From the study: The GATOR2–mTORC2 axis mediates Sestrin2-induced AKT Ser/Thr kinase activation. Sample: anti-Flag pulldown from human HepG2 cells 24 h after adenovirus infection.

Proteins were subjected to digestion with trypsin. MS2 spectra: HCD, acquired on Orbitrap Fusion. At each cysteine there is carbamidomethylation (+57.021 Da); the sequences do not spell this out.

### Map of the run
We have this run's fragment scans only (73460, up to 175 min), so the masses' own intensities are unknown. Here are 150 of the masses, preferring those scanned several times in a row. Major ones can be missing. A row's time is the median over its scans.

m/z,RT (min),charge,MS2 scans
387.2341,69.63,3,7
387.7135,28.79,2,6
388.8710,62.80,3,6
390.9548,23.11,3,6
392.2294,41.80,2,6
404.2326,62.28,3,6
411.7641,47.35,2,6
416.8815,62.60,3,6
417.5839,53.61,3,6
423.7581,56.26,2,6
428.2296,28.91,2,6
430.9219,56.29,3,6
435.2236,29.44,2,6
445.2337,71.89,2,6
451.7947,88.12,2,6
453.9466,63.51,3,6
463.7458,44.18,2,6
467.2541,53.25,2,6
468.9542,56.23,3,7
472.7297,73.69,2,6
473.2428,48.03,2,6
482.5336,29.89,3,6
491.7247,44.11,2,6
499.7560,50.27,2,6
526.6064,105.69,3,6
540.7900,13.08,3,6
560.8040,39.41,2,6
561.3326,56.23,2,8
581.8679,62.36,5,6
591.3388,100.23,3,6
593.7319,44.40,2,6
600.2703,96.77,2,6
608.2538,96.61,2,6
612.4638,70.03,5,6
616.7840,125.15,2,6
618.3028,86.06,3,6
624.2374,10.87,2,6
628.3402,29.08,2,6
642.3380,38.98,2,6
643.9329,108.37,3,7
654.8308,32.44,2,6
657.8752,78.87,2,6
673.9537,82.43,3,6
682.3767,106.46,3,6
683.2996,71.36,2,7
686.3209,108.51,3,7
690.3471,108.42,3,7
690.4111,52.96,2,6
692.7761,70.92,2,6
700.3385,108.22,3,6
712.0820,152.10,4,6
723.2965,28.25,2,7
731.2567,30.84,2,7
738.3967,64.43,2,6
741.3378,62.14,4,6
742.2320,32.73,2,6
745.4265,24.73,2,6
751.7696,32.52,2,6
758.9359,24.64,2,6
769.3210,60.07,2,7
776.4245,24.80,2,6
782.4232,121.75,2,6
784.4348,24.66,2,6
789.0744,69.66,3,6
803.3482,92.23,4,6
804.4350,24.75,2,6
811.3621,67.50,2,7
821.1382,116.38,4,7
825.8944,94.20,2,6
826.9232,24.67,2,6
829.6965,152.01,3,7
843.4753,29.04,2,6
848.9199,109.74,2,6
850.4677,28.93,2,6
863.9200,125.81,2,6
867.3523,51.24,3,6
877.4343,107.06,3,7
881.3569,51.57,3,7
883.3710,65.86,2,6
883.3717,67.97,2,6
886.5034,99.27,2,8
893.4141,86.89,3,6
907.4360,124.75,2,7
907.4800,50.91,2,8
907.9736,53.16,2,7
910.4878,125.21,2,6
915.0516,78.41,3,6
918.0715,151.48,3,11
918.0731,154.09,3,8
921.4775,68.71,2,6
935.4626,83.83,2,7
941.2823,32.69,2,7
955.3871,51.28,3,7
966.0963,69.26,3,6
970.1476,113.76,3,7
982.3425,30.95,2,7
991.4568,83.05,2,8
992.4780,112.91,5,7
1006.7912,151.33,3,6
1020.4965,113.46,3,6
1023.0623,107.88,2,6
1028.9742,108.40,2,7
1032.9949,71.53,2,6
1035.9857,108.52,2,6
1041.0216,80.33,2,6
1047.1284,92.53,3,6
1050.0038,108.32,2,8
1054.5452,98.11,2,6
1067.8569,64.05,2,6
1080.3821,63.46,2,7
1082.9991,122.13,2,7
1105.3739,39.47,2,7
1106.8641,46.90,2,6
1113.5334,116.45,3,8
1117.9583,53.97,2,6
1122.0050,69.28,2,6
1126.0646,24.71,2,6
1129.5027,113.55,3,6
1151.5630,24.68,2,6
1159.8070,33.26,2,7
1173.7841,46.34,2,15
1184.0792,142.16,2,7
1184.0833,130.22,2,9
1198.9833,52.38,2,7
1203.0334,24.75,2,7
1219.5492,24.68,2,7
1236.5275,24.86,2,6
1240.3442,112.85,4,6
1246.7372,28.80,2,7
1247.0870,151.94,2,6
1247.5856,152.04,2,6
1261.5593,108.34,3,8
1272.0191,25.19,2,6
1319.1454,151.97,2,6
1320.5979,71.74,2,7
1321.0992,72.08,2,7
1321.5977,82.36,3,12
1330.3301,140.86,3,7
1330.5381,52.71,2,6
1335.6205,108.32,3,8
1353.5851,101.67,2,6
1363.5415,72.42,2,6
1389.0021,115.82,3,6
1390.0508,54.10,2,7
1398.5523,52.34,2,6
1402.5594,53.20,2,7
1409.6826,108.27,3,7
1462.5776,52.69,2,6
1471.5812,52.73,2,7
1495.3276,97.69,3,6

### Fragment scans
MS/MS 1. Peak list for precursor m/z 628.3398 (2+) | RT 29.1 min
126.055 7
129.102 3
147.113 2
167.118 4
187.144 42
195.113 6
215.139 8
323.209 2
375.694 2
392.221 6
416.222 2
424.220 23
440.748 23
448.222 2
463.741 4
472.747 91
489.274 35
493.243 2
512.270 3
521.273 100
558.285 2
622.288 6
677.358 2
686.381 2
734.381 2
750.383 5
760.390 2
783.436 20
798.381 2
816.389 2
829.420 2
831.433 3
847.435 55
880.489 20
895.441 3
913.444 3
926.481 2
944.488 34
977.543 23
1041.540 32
Shortlist: {"TIPPPKEQM(ox)AK": "99%"}
Annotated peaks: 521.273 [y9²⁺]; 472.747 [y8²⁺]; 847.435 [y7]; 187.144 [a2]; 489.274 [y9-CH4SO²⁺]; 944.488 [y8]; 1041.540 [y9]; 440.748 [y8-CH4SO²⁺]; 424.220 [y7²⁺]; 977.543 [y9-CH4SO]; 783.436 [y7-CH4SO]; 880.489 [y8-CH4SO]; 215.139 [b2]; 392.221 [y7-CH4SO²⁺]; 622.288 [y5]; 195.113 [internal PP]; 750.383 [y6]; 463.741 [y8-H2O²⁺]; 167.118 [internal PP-CO]; 129.102 [y1-H2O]; 512.270 [y9-H2O²⁺]; 147.113 [y1]; 493.243 [y4]; 829.420 [y7-H2O]; 686.381 [y6-CH4SO]; 558.285 [y5-CH4SO]; 375.694 [y6²⁺]; 323.209 [internal PPK]; 677.358 [internal PPPKEQ]; 926.481 [y8-H2O]

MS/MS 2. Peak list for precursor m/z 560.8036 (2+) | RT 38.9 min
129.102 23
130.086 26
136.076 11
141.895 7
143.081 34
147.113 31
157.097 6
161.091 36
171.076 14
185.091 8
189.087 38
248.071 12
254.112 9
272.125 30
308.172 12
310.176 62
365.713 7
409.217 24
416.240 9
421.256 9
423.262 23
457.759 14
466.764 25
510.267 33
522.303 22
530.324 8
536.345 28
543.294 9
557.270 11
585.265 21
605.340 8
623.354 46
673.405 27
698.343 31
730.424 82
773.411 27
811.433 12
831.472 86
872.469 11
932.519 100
Shortlist: {"STTTGHLIYK": "99%"}
Annotated peaks: 932.519 [y8]; 831.472 [y7]; 730.424 [y6]; 310.176 [y2]; 189.087 [b2]; 161.091 [a2]; 147.113 [y1]; 698.343 [b7]; 272.125 [b3-H2O]; 536.345 [y4]; 673.405 [y5]; 130.086 [y1-NH3]; 466.764 [y8²⁺]; 409.217 [internal TGHL]; 129.102 [y1-H2O]; 423.262 [y3]; 585.265 [b6]; 171.076 [b2-H2O]; 457.759 [y8-H2O²⁺]; 308.172 [internal GHL]; 811.433 [b8]; 557.270 [a6]; 136.076 [immonium Y]; 416.240 [y7²⁺]; 421.256 [internal GHLI]; 365.713 [y6²⁺]

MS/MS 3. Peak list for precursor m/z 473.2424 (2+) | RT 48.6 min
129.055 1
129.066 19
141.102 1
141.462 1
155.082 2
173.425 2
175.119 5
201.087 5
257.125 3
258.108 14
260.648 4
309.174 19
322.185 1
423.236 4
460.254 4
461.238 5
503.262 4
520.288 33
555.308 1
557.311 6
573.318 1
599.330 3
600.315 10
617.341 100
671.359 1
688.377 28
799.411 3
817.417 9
Shortlist: {"GAQ(deam)APPTFR": "99%"}
Annotated peaks: 617.341 [y5]; 520.288 [y4]; 688.377 [y6]; 129.066 [b2]; 309.174 [y5²⁺]; 258.108 [b3]; 600.315 [y5-NH3]; 817.417 [y7]; 175.119 [y1]; 201.087 [internal AQ(deam)]; 503.262 [y4-NH3]; 260.648 [y4²⁺]; 423.236 [y3]; 799.411 [y7-H2O]; 599.330 [y5-H2O]; 322.185 [y2]

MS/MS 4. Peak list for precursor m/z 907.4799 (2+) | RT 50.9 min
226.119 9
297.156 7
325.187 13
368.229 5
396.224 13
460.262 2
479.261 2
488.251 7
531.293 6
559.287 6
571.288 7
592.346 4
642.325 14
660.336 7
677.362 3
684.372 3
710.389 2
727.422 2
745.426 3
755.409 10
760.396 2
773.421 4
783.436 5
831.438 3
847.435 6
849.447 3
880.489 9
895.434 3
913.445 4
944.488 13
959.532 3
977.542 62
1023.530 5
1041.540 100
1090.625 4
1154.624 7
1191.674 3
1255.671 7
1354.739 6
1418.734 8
Compared with scan 1, this peptide measures about 558.28 Da heavier. Shared peaks include scan 1's y7, y8 and y9. Shifted by that mass: scan 1's b2 to 773.421 (b7 here).
Shortlist: {"APQVYTIPPPKEQM(ox)AK": "90%"}
Annotated peaks: 1041.540 [y9]; 977.542 [y9-CH4SO]; 642.325 [b6-H2O]; 325.187 [internal PQV]; 944.488 [y8]; 396.224 [b4]; 755.409 [b7-H2O]; 226.119 [internal PQ]; 880.489 [y8-CH4SO]; 1418.734 [y12]; 660.336 [b6]; 297.156 [b3]; 1154.624 [y10]; 1255.671 [y11]; 488.251 [internal PQVY]; 847.435 [y7]; 531.293 [a5]; 559.287 [b5]; 1354.739 [y12-CH4SO]; 368.229 [a4]; 783.436 [y7-CH4SO]; 1023.530 [y9-H2O]; 1090.625 [y10-CH4SO]; 773.421 [b7]; 1191.674 [y11-CH4SO]; 745.426 [a7]; 677.362 [internal PPPKEQ]

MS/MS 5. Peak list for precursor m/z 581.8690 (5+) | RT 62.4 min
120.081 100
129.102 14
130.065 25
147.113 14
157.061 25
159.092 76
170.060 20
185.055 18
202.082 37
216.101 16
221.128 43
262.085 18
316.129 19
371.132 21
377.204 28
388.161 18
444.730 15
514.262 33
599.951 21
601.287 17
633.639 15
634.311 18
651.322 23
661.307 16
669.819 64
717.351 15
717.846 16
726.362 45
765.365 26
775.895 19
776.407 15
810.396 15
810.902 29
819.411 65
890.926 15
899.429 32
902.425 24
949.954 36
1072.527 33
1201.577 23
Shortlist: {"SNWEAGNTFTCSVLHEGLHNHHTEK": "99%"}
Annotated peaks: 120.081 [immonium F]; 159.092 [immonium W]; 819.411 [y14²⁺]; 669.819 [y11²⁺]; 726.362 [y12²⁺]; 202.082 [b2]; 949.954 [y16²⁺]; 1072.527 [y9]; 514.262 [y4]; 899.429 [y15²⁺]; 810.902 [y14-NH3²⁺]; 377.204 [y3]; 765.365 [y6]; 902.425 [y7]; 651.322 [y5]; 1201.577 [y10]; 371.132 [b3-NH3]; 599.951 [y15³⁺]; 775.895 [y13²⁺]; 316.129 [internal WE]; 262.085 [internal TC]; 185.055 [b2-NH3]; 388.161 [b3]; 601.287 [y10²⁺]; 661.307 [y11-NH3²⁺]; 717.846 [y12-NH3²⁺]; 717.351 [y12-H2O²⁺]; 633.639 [y16³⁺]; 129.102 [y1-H2O]; 147.113 [y1]

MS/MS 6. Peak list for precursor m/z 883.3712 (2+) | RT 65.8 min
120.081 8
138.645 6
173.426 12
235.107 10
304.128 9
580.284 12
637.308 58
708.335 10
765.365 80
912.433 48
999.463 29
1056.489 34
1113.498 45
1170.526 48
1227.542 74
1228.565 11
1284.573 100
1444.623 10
Shortlist: {"FSSCGGGGGSFGAGGGFGSR": "99%"}
Annotated peaks: 1284.573 [y16]; 765.365 [y9]; 1227.542 [y15]; 637.308 [y7]; 912.433 [y10]; 1170.526 [y14]; 1113.498 [y13]; 1056.489 [y12]; 999.463 [y11]; 580.284 [y6]; 1444.623 [y17]; 235.107 [b2]; 708.335 [y8]; 304.128 [b3-H2O]; 120.081 [immonium F]

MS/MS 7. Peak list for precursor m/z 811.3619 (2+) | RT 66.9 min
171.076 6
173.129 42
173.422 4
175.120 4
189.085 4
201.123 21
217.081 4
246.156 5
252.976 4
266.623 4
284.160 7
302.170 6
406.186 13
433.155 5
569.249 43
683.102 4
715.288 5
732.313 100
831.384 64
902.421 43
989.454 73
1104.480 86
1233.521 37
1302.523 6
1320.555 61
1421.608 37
Shortlist: {"SLTSEDSAVYYCAR": "99%"}
Annotated peaks: 732.313 [y5]; 1104.480 [y9]; 989.454 [y8]; 831.384 [y6]; 1320.555 [y11]; 902.421 [y7]; 569.249 [y4]; 173.129 [a2]; 1421.608 [y12]; 1233.521 [y10]; 201.123 [b2]; 406.186 [y3]; 284.160 [b3-H2O]; 302.170 [b3]; 171.076 [internal TS-H2O]; 433.155 [internal TSED]; 246.156 [y2]; 715.288 [y5-NH3]; 175.120 [y1]; 189.085 [internal TS]; 217.081 [internal SE]

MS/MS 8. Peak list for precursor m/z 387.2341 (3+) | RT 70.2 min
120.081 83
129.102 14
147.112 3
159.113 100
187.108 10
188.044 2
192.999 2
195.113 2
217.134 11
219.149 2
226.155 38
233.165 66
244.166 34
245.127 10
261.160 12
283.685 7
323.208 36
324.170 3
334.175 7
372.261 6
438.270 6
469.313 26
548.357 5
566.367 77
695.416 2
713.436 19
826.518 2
Shortlist: {"SVFIFPPKPK": "85%", "SVFLFPPKPK": "10%"}
Annotated peaks for the leading candidate: 159.113 [a2]; 120.081 [immonium F]; 566.367 [y5]; 233.165 [internal FI-CO]; 226.155 [y2-H2O]; 323.208 [internal PPK]; 244.166 [y2]; 469.313 [y4]; 713.436 [y6]; 129.102 [y1-H2O]; 261.160 [internal FI]; 217.134 [internal FP-CO]; 187.108 [b2]; 245.127 [internal FP]; 334.175 [b3]; 283.685 [y5²⁺]; 372.261 [y3]; 147.112 [y1]; 826.518 [y7]; 195.113 [internal PP]

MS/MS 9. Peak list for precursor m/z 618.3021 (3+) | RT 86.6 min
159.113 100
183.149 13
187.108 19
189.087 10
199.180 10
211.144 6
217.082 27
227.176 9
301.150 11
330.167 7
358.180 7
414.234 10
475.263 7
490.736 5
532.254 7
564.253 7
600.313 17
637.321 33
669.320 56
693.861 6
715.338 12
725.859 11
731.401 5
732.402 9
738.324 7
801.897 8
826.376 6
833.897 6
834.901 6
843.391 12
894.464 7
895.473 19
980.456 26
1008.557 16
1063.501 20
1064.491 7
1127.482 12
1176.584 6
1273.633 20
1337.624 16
Shortlist: {"SVSELPIM(ox)HQDWLN(-nh3)GK": "70%"}
Annotated peaks: 159.113 [a2]; 669.320 [y11²⁺]; 637.321 [y11-CH4SO²⁺]; 217.082 [internal SE]; 980.456 [y8]; 1273.633 [y11-CH4SO]; 187.108 [b2]; 600.313 [y5]; 1337.624 [y11]; 183.149 [internal LP-CO]; 715.338 [y6]; 843.391 [y7]; 1127.482 [y9]; 725.859 [y12²⁺]; 301.150 [y3]; 414.234 [y4]; 189.087 [internal SE-CO]; 801.897 [y14-CH4SO²⁺]; 738.324 [internal PIM(ox)HQD]; 358.180 [y6²⁺]; 330.167 [internal SEL]; 532.254 [y9-CH4SO²⁺]; 564.253 [y9²⁺]; 1176.584 [y10-CH4SO]; 693.861 [y12-CH4SO²⁺]; 211.144 [internal LP]; 833.897 [y14²⁺]; 826.376 [y7-NH3]; 490.736 [y8²⁺]

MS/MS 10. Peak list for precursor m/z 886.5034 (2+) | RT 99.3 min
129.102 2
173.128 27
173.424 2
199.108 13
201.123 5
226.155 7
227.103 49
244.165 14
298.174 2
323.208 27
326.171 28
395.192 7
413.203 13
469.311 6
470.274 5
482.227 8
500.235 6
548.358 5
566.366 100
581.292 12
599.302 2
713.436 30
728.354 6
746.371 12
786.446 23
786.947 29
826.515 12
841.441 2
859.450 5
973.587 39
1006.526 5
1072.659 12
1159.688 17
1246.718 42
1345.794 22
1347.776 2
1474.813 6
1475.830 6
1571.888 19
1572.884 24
Relative to scan 8, the neutral mass is about 612.31 Da heavier. Recurring here: that scan's y2, y4, y5, y6 and y7.
Shortlist: {"TVPEVSSVFIFPPKPK": "99%"}
Annotated peaks: 566.366 [y5]; 227.103 [internal PE]; 1246.718 [y11]; 973.587 [y8]; 713.436 [y6]; 786.947 [y14²⁺ 13C]; 326.171 [internal VPE]; 323.208 [internal PPK]; 173.128 [a2]; 1572.884 [y14 13C]; 786.446 [y14²⁺]; 1345.794 [y12]; 1571.888 [y14]; 1159.688 [y10]; 244.165 [y2]; 199.108 [internal PE-CO]; 413.203 [internal PEVS]; 826.515 [y7]; 1072.659 [y9]; 226.155 [y2-H2O]; 469.311 [y4]; 1474.813 [y13]; 500.235 [internal PEVSS]; 201.123 [b2]; 470.274 [internal FPPK]; 129.102 [y1-H2O]; 298.174 [b3]; 599.302 [internal PEVSSV]

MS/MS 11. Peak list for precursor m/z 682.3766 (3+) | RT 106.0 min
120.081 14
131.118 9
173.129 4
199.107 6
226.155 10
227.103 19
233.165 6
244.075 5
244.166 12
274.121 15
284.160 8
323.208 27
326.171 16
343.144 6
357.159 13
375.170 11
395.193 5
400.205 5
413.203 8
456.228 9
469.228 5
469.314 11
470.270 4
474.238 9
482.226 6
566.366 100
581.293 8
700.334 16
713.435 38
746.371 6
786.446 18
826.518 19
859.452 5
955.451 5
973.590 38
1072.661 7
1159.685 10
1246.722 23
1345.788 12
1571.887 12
Against scan 10, this peptide measures about 273.12 Da heavier. Recurring here: that scan's y7, y8, y9, y10, y11, y12, y14 and y14²⁺. Moved by the same mass: that scan's b2 to 474.238 (b4 here).
Shortlist: {"ICTVPEVSSVFIFPPKPK": "99%"}
Annotated peaks: 566.366 [y5]; 713.435 [y6]; 973.590 [y8]; 323.208 [internal PPK]; 1246.722 [y11]; 227.103 [internal PE]; 826.518 [y7]; 786.446 [y14²⁺]; 700.334 [b6]; 326.171 [internal VPE]; 274.121 [b2]; 120.081 [immonium F]; 357.159 [b3-H2O]; 1345.788 [y12]; 244.166 [y2]; 1571.887 [y14]; 375.170 [b3]; 469.314 [y4]; 226.155 [y2-H2O]; 1159.685 [y10]; 456.228 [b4-H2O]; 474.238 [b4]; 413.203 [internal PEVS]; 1072.661 [y9]; 199.107 [internal PE-CO]; 955.451 [b9-H2O]

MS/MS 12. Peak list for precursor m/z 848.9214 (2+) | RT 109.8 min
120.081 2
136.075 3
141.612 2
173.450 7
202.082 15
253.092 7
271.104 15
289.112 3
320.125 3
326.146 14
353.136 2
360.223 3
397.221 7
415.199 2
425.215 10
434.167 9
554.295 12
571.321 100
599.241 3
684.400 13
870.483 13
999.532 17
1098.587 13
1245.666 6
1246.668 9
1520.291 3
Shortlist: {"NSSYFVEWIPNNVK": "99%"}
Annotated peaks: 571.321 [y5]; 999.532 [y8]; 202.082 [b2]; 271.104 [b3-H2O]; 326.146 [internal PNN]; 684.400 [y6]; 870.483 [y7]; 1098.587 [y9]; 554.295 [y5-NH3]; 425.215 [internal PNNV]; 434.167 [b4-H2O]; 397.221 [internal WIP]; 1245.666 [y10]; 599.241 [b5]; 360.223 [y3]; 136.075 [immonium Y]; 289.112 [b3]; 120.081 [immonium F]; 415.199 [internal VEW]

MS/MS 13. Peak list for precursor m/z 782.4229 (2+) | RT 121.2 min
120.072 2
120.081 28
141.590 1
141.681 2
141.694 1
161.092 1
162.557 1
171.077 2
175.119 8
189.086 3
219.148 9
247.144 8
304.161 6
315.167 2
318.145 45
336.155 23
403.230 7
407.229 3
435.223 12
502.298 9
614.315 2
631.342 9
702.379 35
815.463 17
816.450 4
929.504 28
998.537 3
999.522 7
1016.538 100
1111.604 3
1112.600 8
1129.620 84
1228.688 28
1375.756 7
Shortlist: {"STFVLSNLAEVVER": "99%"}
Annotated peaks: 1016.538 [y9]; 1129.620 [y10]; 318.145 [b3-H2O]; 702.379 [y6]; 929.504 [y8]; 120.081 [immonium F]; 1228.688 [y11]; 336.155 [b3]; 815.463 [y7]; 435.223 [b4]; 631.342 [y5]; 502.298 [y4]; 219.148 [internal FV-CO]; 175.119 [y1]; 1112.600 [y10-NH3]; 247.144 [internal FV]; 403.230 [y3]; 1375.756 [y12]; 304.161 [y2]; 407.229 [a4]; 1111.604 [y10-H2O]; 189.086 [b2]; 614.315 [y5-NH3]; 315.167 [internal LSN]; 171.077 [b2-H2O]; 161.092 [a2]

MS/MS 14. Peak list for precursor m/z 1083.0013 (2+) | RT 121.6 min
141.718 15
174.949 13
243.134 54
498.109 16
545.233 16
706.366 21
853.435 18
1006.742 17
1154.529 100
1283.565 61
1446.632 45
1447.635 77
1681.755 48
Shortlist: {"IEIESFYEGEDFSETLTR": "90%"}
Annotated peaks: 1154.529 [y10]; 1447.635 [y12 13C]; 1283.565 [y11]; 243.134 [b2]; 1446.632 [y12]; 706.366 [y6]; 853.435 [y7]

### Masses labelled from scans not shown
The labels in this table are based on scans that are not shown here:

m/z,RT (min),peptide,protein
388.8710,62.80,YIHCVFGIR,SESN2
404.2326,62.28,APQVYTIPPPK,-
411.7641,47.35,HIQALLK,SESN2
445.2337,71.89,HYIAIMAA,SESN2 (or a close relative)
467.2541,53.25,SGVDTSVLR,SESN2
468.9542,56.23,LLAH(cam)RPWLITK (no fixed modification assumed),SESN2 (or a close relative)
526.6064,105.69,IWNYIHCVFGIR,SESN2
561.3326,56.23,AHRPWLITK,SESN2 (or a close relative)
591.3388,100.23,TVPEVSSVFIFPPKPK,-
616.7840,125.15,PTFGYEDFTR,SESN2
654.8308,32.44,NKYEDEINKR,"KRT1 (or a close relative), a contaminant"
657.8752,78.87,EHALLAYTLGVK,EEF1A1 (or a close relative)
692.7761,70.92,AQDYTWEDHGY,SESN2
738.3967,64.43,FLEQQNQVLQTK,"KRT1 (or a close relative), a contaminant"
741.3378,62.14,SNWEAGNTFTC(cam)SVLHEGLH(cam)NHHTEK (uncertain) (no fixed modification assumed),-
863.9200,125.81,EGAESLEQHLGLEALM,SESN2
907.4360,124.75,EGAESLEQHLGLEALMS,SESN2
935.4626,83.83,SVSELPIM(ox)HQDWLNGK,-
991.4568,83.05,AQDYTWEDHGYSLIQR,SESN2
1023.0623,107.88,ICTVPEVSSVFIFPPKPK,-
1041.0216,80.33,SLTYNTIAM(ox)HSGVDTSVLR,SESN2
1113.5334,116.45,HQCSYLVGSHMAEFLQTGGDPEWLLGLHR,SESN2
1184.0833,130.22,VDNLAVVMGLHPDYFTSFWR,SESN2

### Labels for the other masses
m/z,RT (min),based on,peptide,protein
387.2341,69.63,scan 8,SVFIFPPKPK,-
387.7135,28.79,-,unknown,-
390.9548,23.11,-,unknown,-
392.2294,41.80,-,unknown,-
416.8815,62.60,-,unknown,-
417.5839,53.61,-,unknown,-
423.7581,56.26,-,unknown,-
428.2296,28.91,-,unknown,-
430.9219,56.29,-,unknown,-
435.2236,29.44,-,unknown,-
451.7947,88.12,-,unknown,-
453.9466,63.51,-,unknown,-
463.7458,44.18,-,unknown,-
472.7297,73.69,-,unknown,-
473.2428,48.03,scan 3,GAQ(deam)APPTFR,SESN2
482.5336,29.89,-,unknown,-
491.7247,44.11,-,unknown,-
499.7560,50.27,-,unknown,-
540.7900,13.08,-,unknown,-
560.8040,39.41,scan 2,STTTGHLIYK,EEF1A1 (or a close relative)
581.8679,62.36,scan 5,SNWEAGNTFTCSVLHEGLHNHHTEK,-
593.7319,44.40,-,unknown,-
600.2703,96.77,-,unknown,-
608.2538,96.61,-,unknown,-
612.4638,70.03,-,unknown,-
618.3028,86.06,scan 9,SVSELPIM(ox)HQDWLN(-nh3)GK (uncertain),-
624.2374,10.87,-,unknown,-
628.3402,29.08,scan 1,TIPPPKEQM(ox)AK,-
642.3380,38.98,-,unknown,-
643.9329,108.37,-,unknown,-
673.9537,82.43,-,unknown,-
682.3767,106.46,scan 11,ICTVPEVSSVFIFPPKPK,-
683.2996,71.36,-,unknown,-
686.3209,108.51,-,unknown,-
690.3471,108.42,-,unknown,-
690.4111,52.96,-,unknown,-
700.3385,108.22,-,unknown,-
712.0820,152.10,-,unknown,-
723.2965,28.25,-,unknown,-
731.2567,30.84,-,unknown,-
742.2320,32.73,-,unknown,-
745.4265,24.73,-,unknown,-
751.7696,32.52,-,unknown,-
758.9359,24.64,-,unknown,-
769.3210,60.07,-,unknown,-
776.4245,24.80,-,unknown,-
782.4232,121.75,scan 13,STFVLSNLAEVVER,FBXO22
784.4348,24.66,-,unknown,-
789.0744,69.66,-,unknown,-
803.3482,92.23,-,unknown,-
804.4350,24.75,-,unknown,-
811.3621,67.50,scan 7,SLTSEDSAVYYCAR,-
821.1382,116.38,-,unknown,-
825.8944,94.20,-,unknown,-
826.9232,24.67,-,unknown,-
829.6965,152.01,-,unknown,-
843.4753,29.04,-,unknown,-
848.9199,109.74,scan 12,NSSYFVEWIPNNVK,TUBB4B (or a close relative)
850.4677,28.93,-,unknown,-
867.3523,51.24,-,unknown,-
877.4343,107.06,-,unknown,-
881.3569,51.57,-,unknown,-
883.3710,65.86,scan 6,FSSCGGGGGSFGAGGGFGSR,"KRT1 (or a close relative), a contaminant"
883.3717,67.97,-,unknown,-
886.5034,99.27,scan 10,TVPEVSSVFIFPPKPK,-
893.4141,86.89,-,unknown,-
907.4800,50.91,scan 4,APQVYTIPPPKEQM(ox)AK,-
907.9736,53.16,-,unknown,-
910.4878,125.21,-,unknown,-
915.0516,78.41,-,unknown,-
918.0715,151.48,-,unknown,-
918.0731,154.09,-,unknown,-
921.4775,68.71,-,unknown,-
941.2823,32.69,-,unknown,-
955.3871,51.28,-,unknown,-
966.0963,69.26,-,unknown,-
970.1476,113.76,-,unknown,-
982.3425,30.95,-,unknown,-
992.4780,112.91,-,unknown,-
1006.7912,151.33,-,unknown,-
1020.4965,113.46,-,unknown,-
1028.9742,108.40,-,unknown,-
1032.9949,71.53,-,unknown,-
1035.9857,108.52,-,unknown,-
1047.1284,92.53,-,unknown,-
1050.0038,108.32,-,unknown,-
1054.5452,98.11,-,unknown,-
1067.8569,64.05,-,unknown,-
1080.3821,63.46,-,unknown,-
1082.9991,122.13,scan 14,IEIESFYEGEDFSETLTR,HSPA5
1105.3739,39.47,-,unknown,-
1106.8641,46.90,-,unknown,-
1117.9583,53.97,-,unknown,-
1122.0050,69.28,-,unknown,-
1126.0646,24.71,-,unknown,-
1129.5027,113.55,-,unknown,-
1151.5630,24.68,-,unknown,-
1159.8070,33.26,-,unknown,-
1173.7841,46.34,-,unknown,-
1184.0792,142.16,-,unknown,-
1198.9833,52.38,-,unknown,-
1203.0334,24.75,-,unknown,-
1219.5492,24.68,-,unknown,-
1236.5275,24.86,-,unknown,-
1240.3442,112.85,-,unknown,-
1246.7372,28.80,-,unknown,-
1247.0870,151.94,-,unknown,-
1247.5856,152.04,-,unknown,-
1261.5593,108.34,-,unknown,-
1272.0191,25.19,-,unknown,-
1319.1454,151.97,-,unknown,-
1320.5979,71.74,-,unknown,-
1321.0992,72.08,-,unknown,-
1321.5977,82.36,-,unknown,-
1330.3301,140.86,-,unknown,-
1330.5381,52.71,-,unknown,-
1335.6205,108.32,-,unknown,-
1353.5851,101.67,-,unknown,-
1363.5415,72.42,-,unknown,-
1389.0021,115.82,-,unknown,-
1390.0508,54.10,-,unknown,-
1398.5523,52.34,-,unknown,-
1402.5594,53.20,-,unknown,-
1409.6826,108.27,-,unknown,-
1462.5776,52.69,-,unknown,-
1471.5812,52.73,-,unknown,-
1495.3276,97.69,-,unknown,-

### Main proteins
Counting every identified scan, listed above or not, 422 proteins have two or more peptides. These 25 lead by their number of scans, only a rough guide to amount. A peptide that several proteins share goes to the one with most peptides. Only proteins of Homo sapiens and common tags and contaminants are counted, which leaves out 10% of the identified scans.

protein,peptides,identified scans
"Sestrin-2 (SESN2, P58004)",298,4347
"Desmoplakin (DSP, P15924)",214,492
"Tubulin alpha-1C chain (TUBA1C, Q9BQE3)",46,160
"Keratin, type II cytoskeletal 1 (KRT1, P04264), a common contaminant",44,157
"Tubulin beta-4B chain (TUBB4B, P68371)",36,143
"Keratin, type I cytoskeletal 10 (KRT10, P13645), a common contaminant",43,134
"Elongation factor 1-alpha 1 (EEF1A1, P68104) (or a close relative)",38,130
"Heat shock cognate 71 kDa protein (HSPA8, P11142)",39,125
"Endoplasmic reticulum chaperone BiP (HSPA5, P11021)",39,114
"Trypsin (P00761, Sus scrofa), a common contaminant",26,101
"Serotransferrin (TF, P02787)",40,95
"Nucleoside diphosphate kinase B (NME2, P22392)",27,87
"Heat shock 70 kDa protein 1A (HSPA1A, P0DMV8)",32,85
"Keratin, type I cytoskeletal 9 (KRT9, P35527), a common contaminant",29,83
"Keratin, type II cytoskeletal 2 epidermal (KRT2, P35908), a common contaminant",36,82
"Albumin (ALB, P02769, Bos taurus), a common contaminant",35,80
"Fatty acid synthase (FASN, P49327)",47,78
"Elongation factor 2 (EEF2, P13639)",35,76
"F-box only protein 22 (FBXO22, Q8NEZ5)",26,69
"Intermembrane lipid transfer protein VPS13C (VPS13C, Q709C8)",40,66
"Metallothionein-2 (MT2A, P02795)",14,58
"Keratin, type II cytoskeletal 8 (KRT8, P05787)",27,57
"Mannose-1-phosphate guanylyltransferase regulatory subunit alpha (GMPPA, Q96IJ6)",22,52
"Keratin, type I cytoskeletal 18 (KRT18, P05783)",18,50
"Actin, cytoplasmic 2 (ACTG1, P63261)",20,48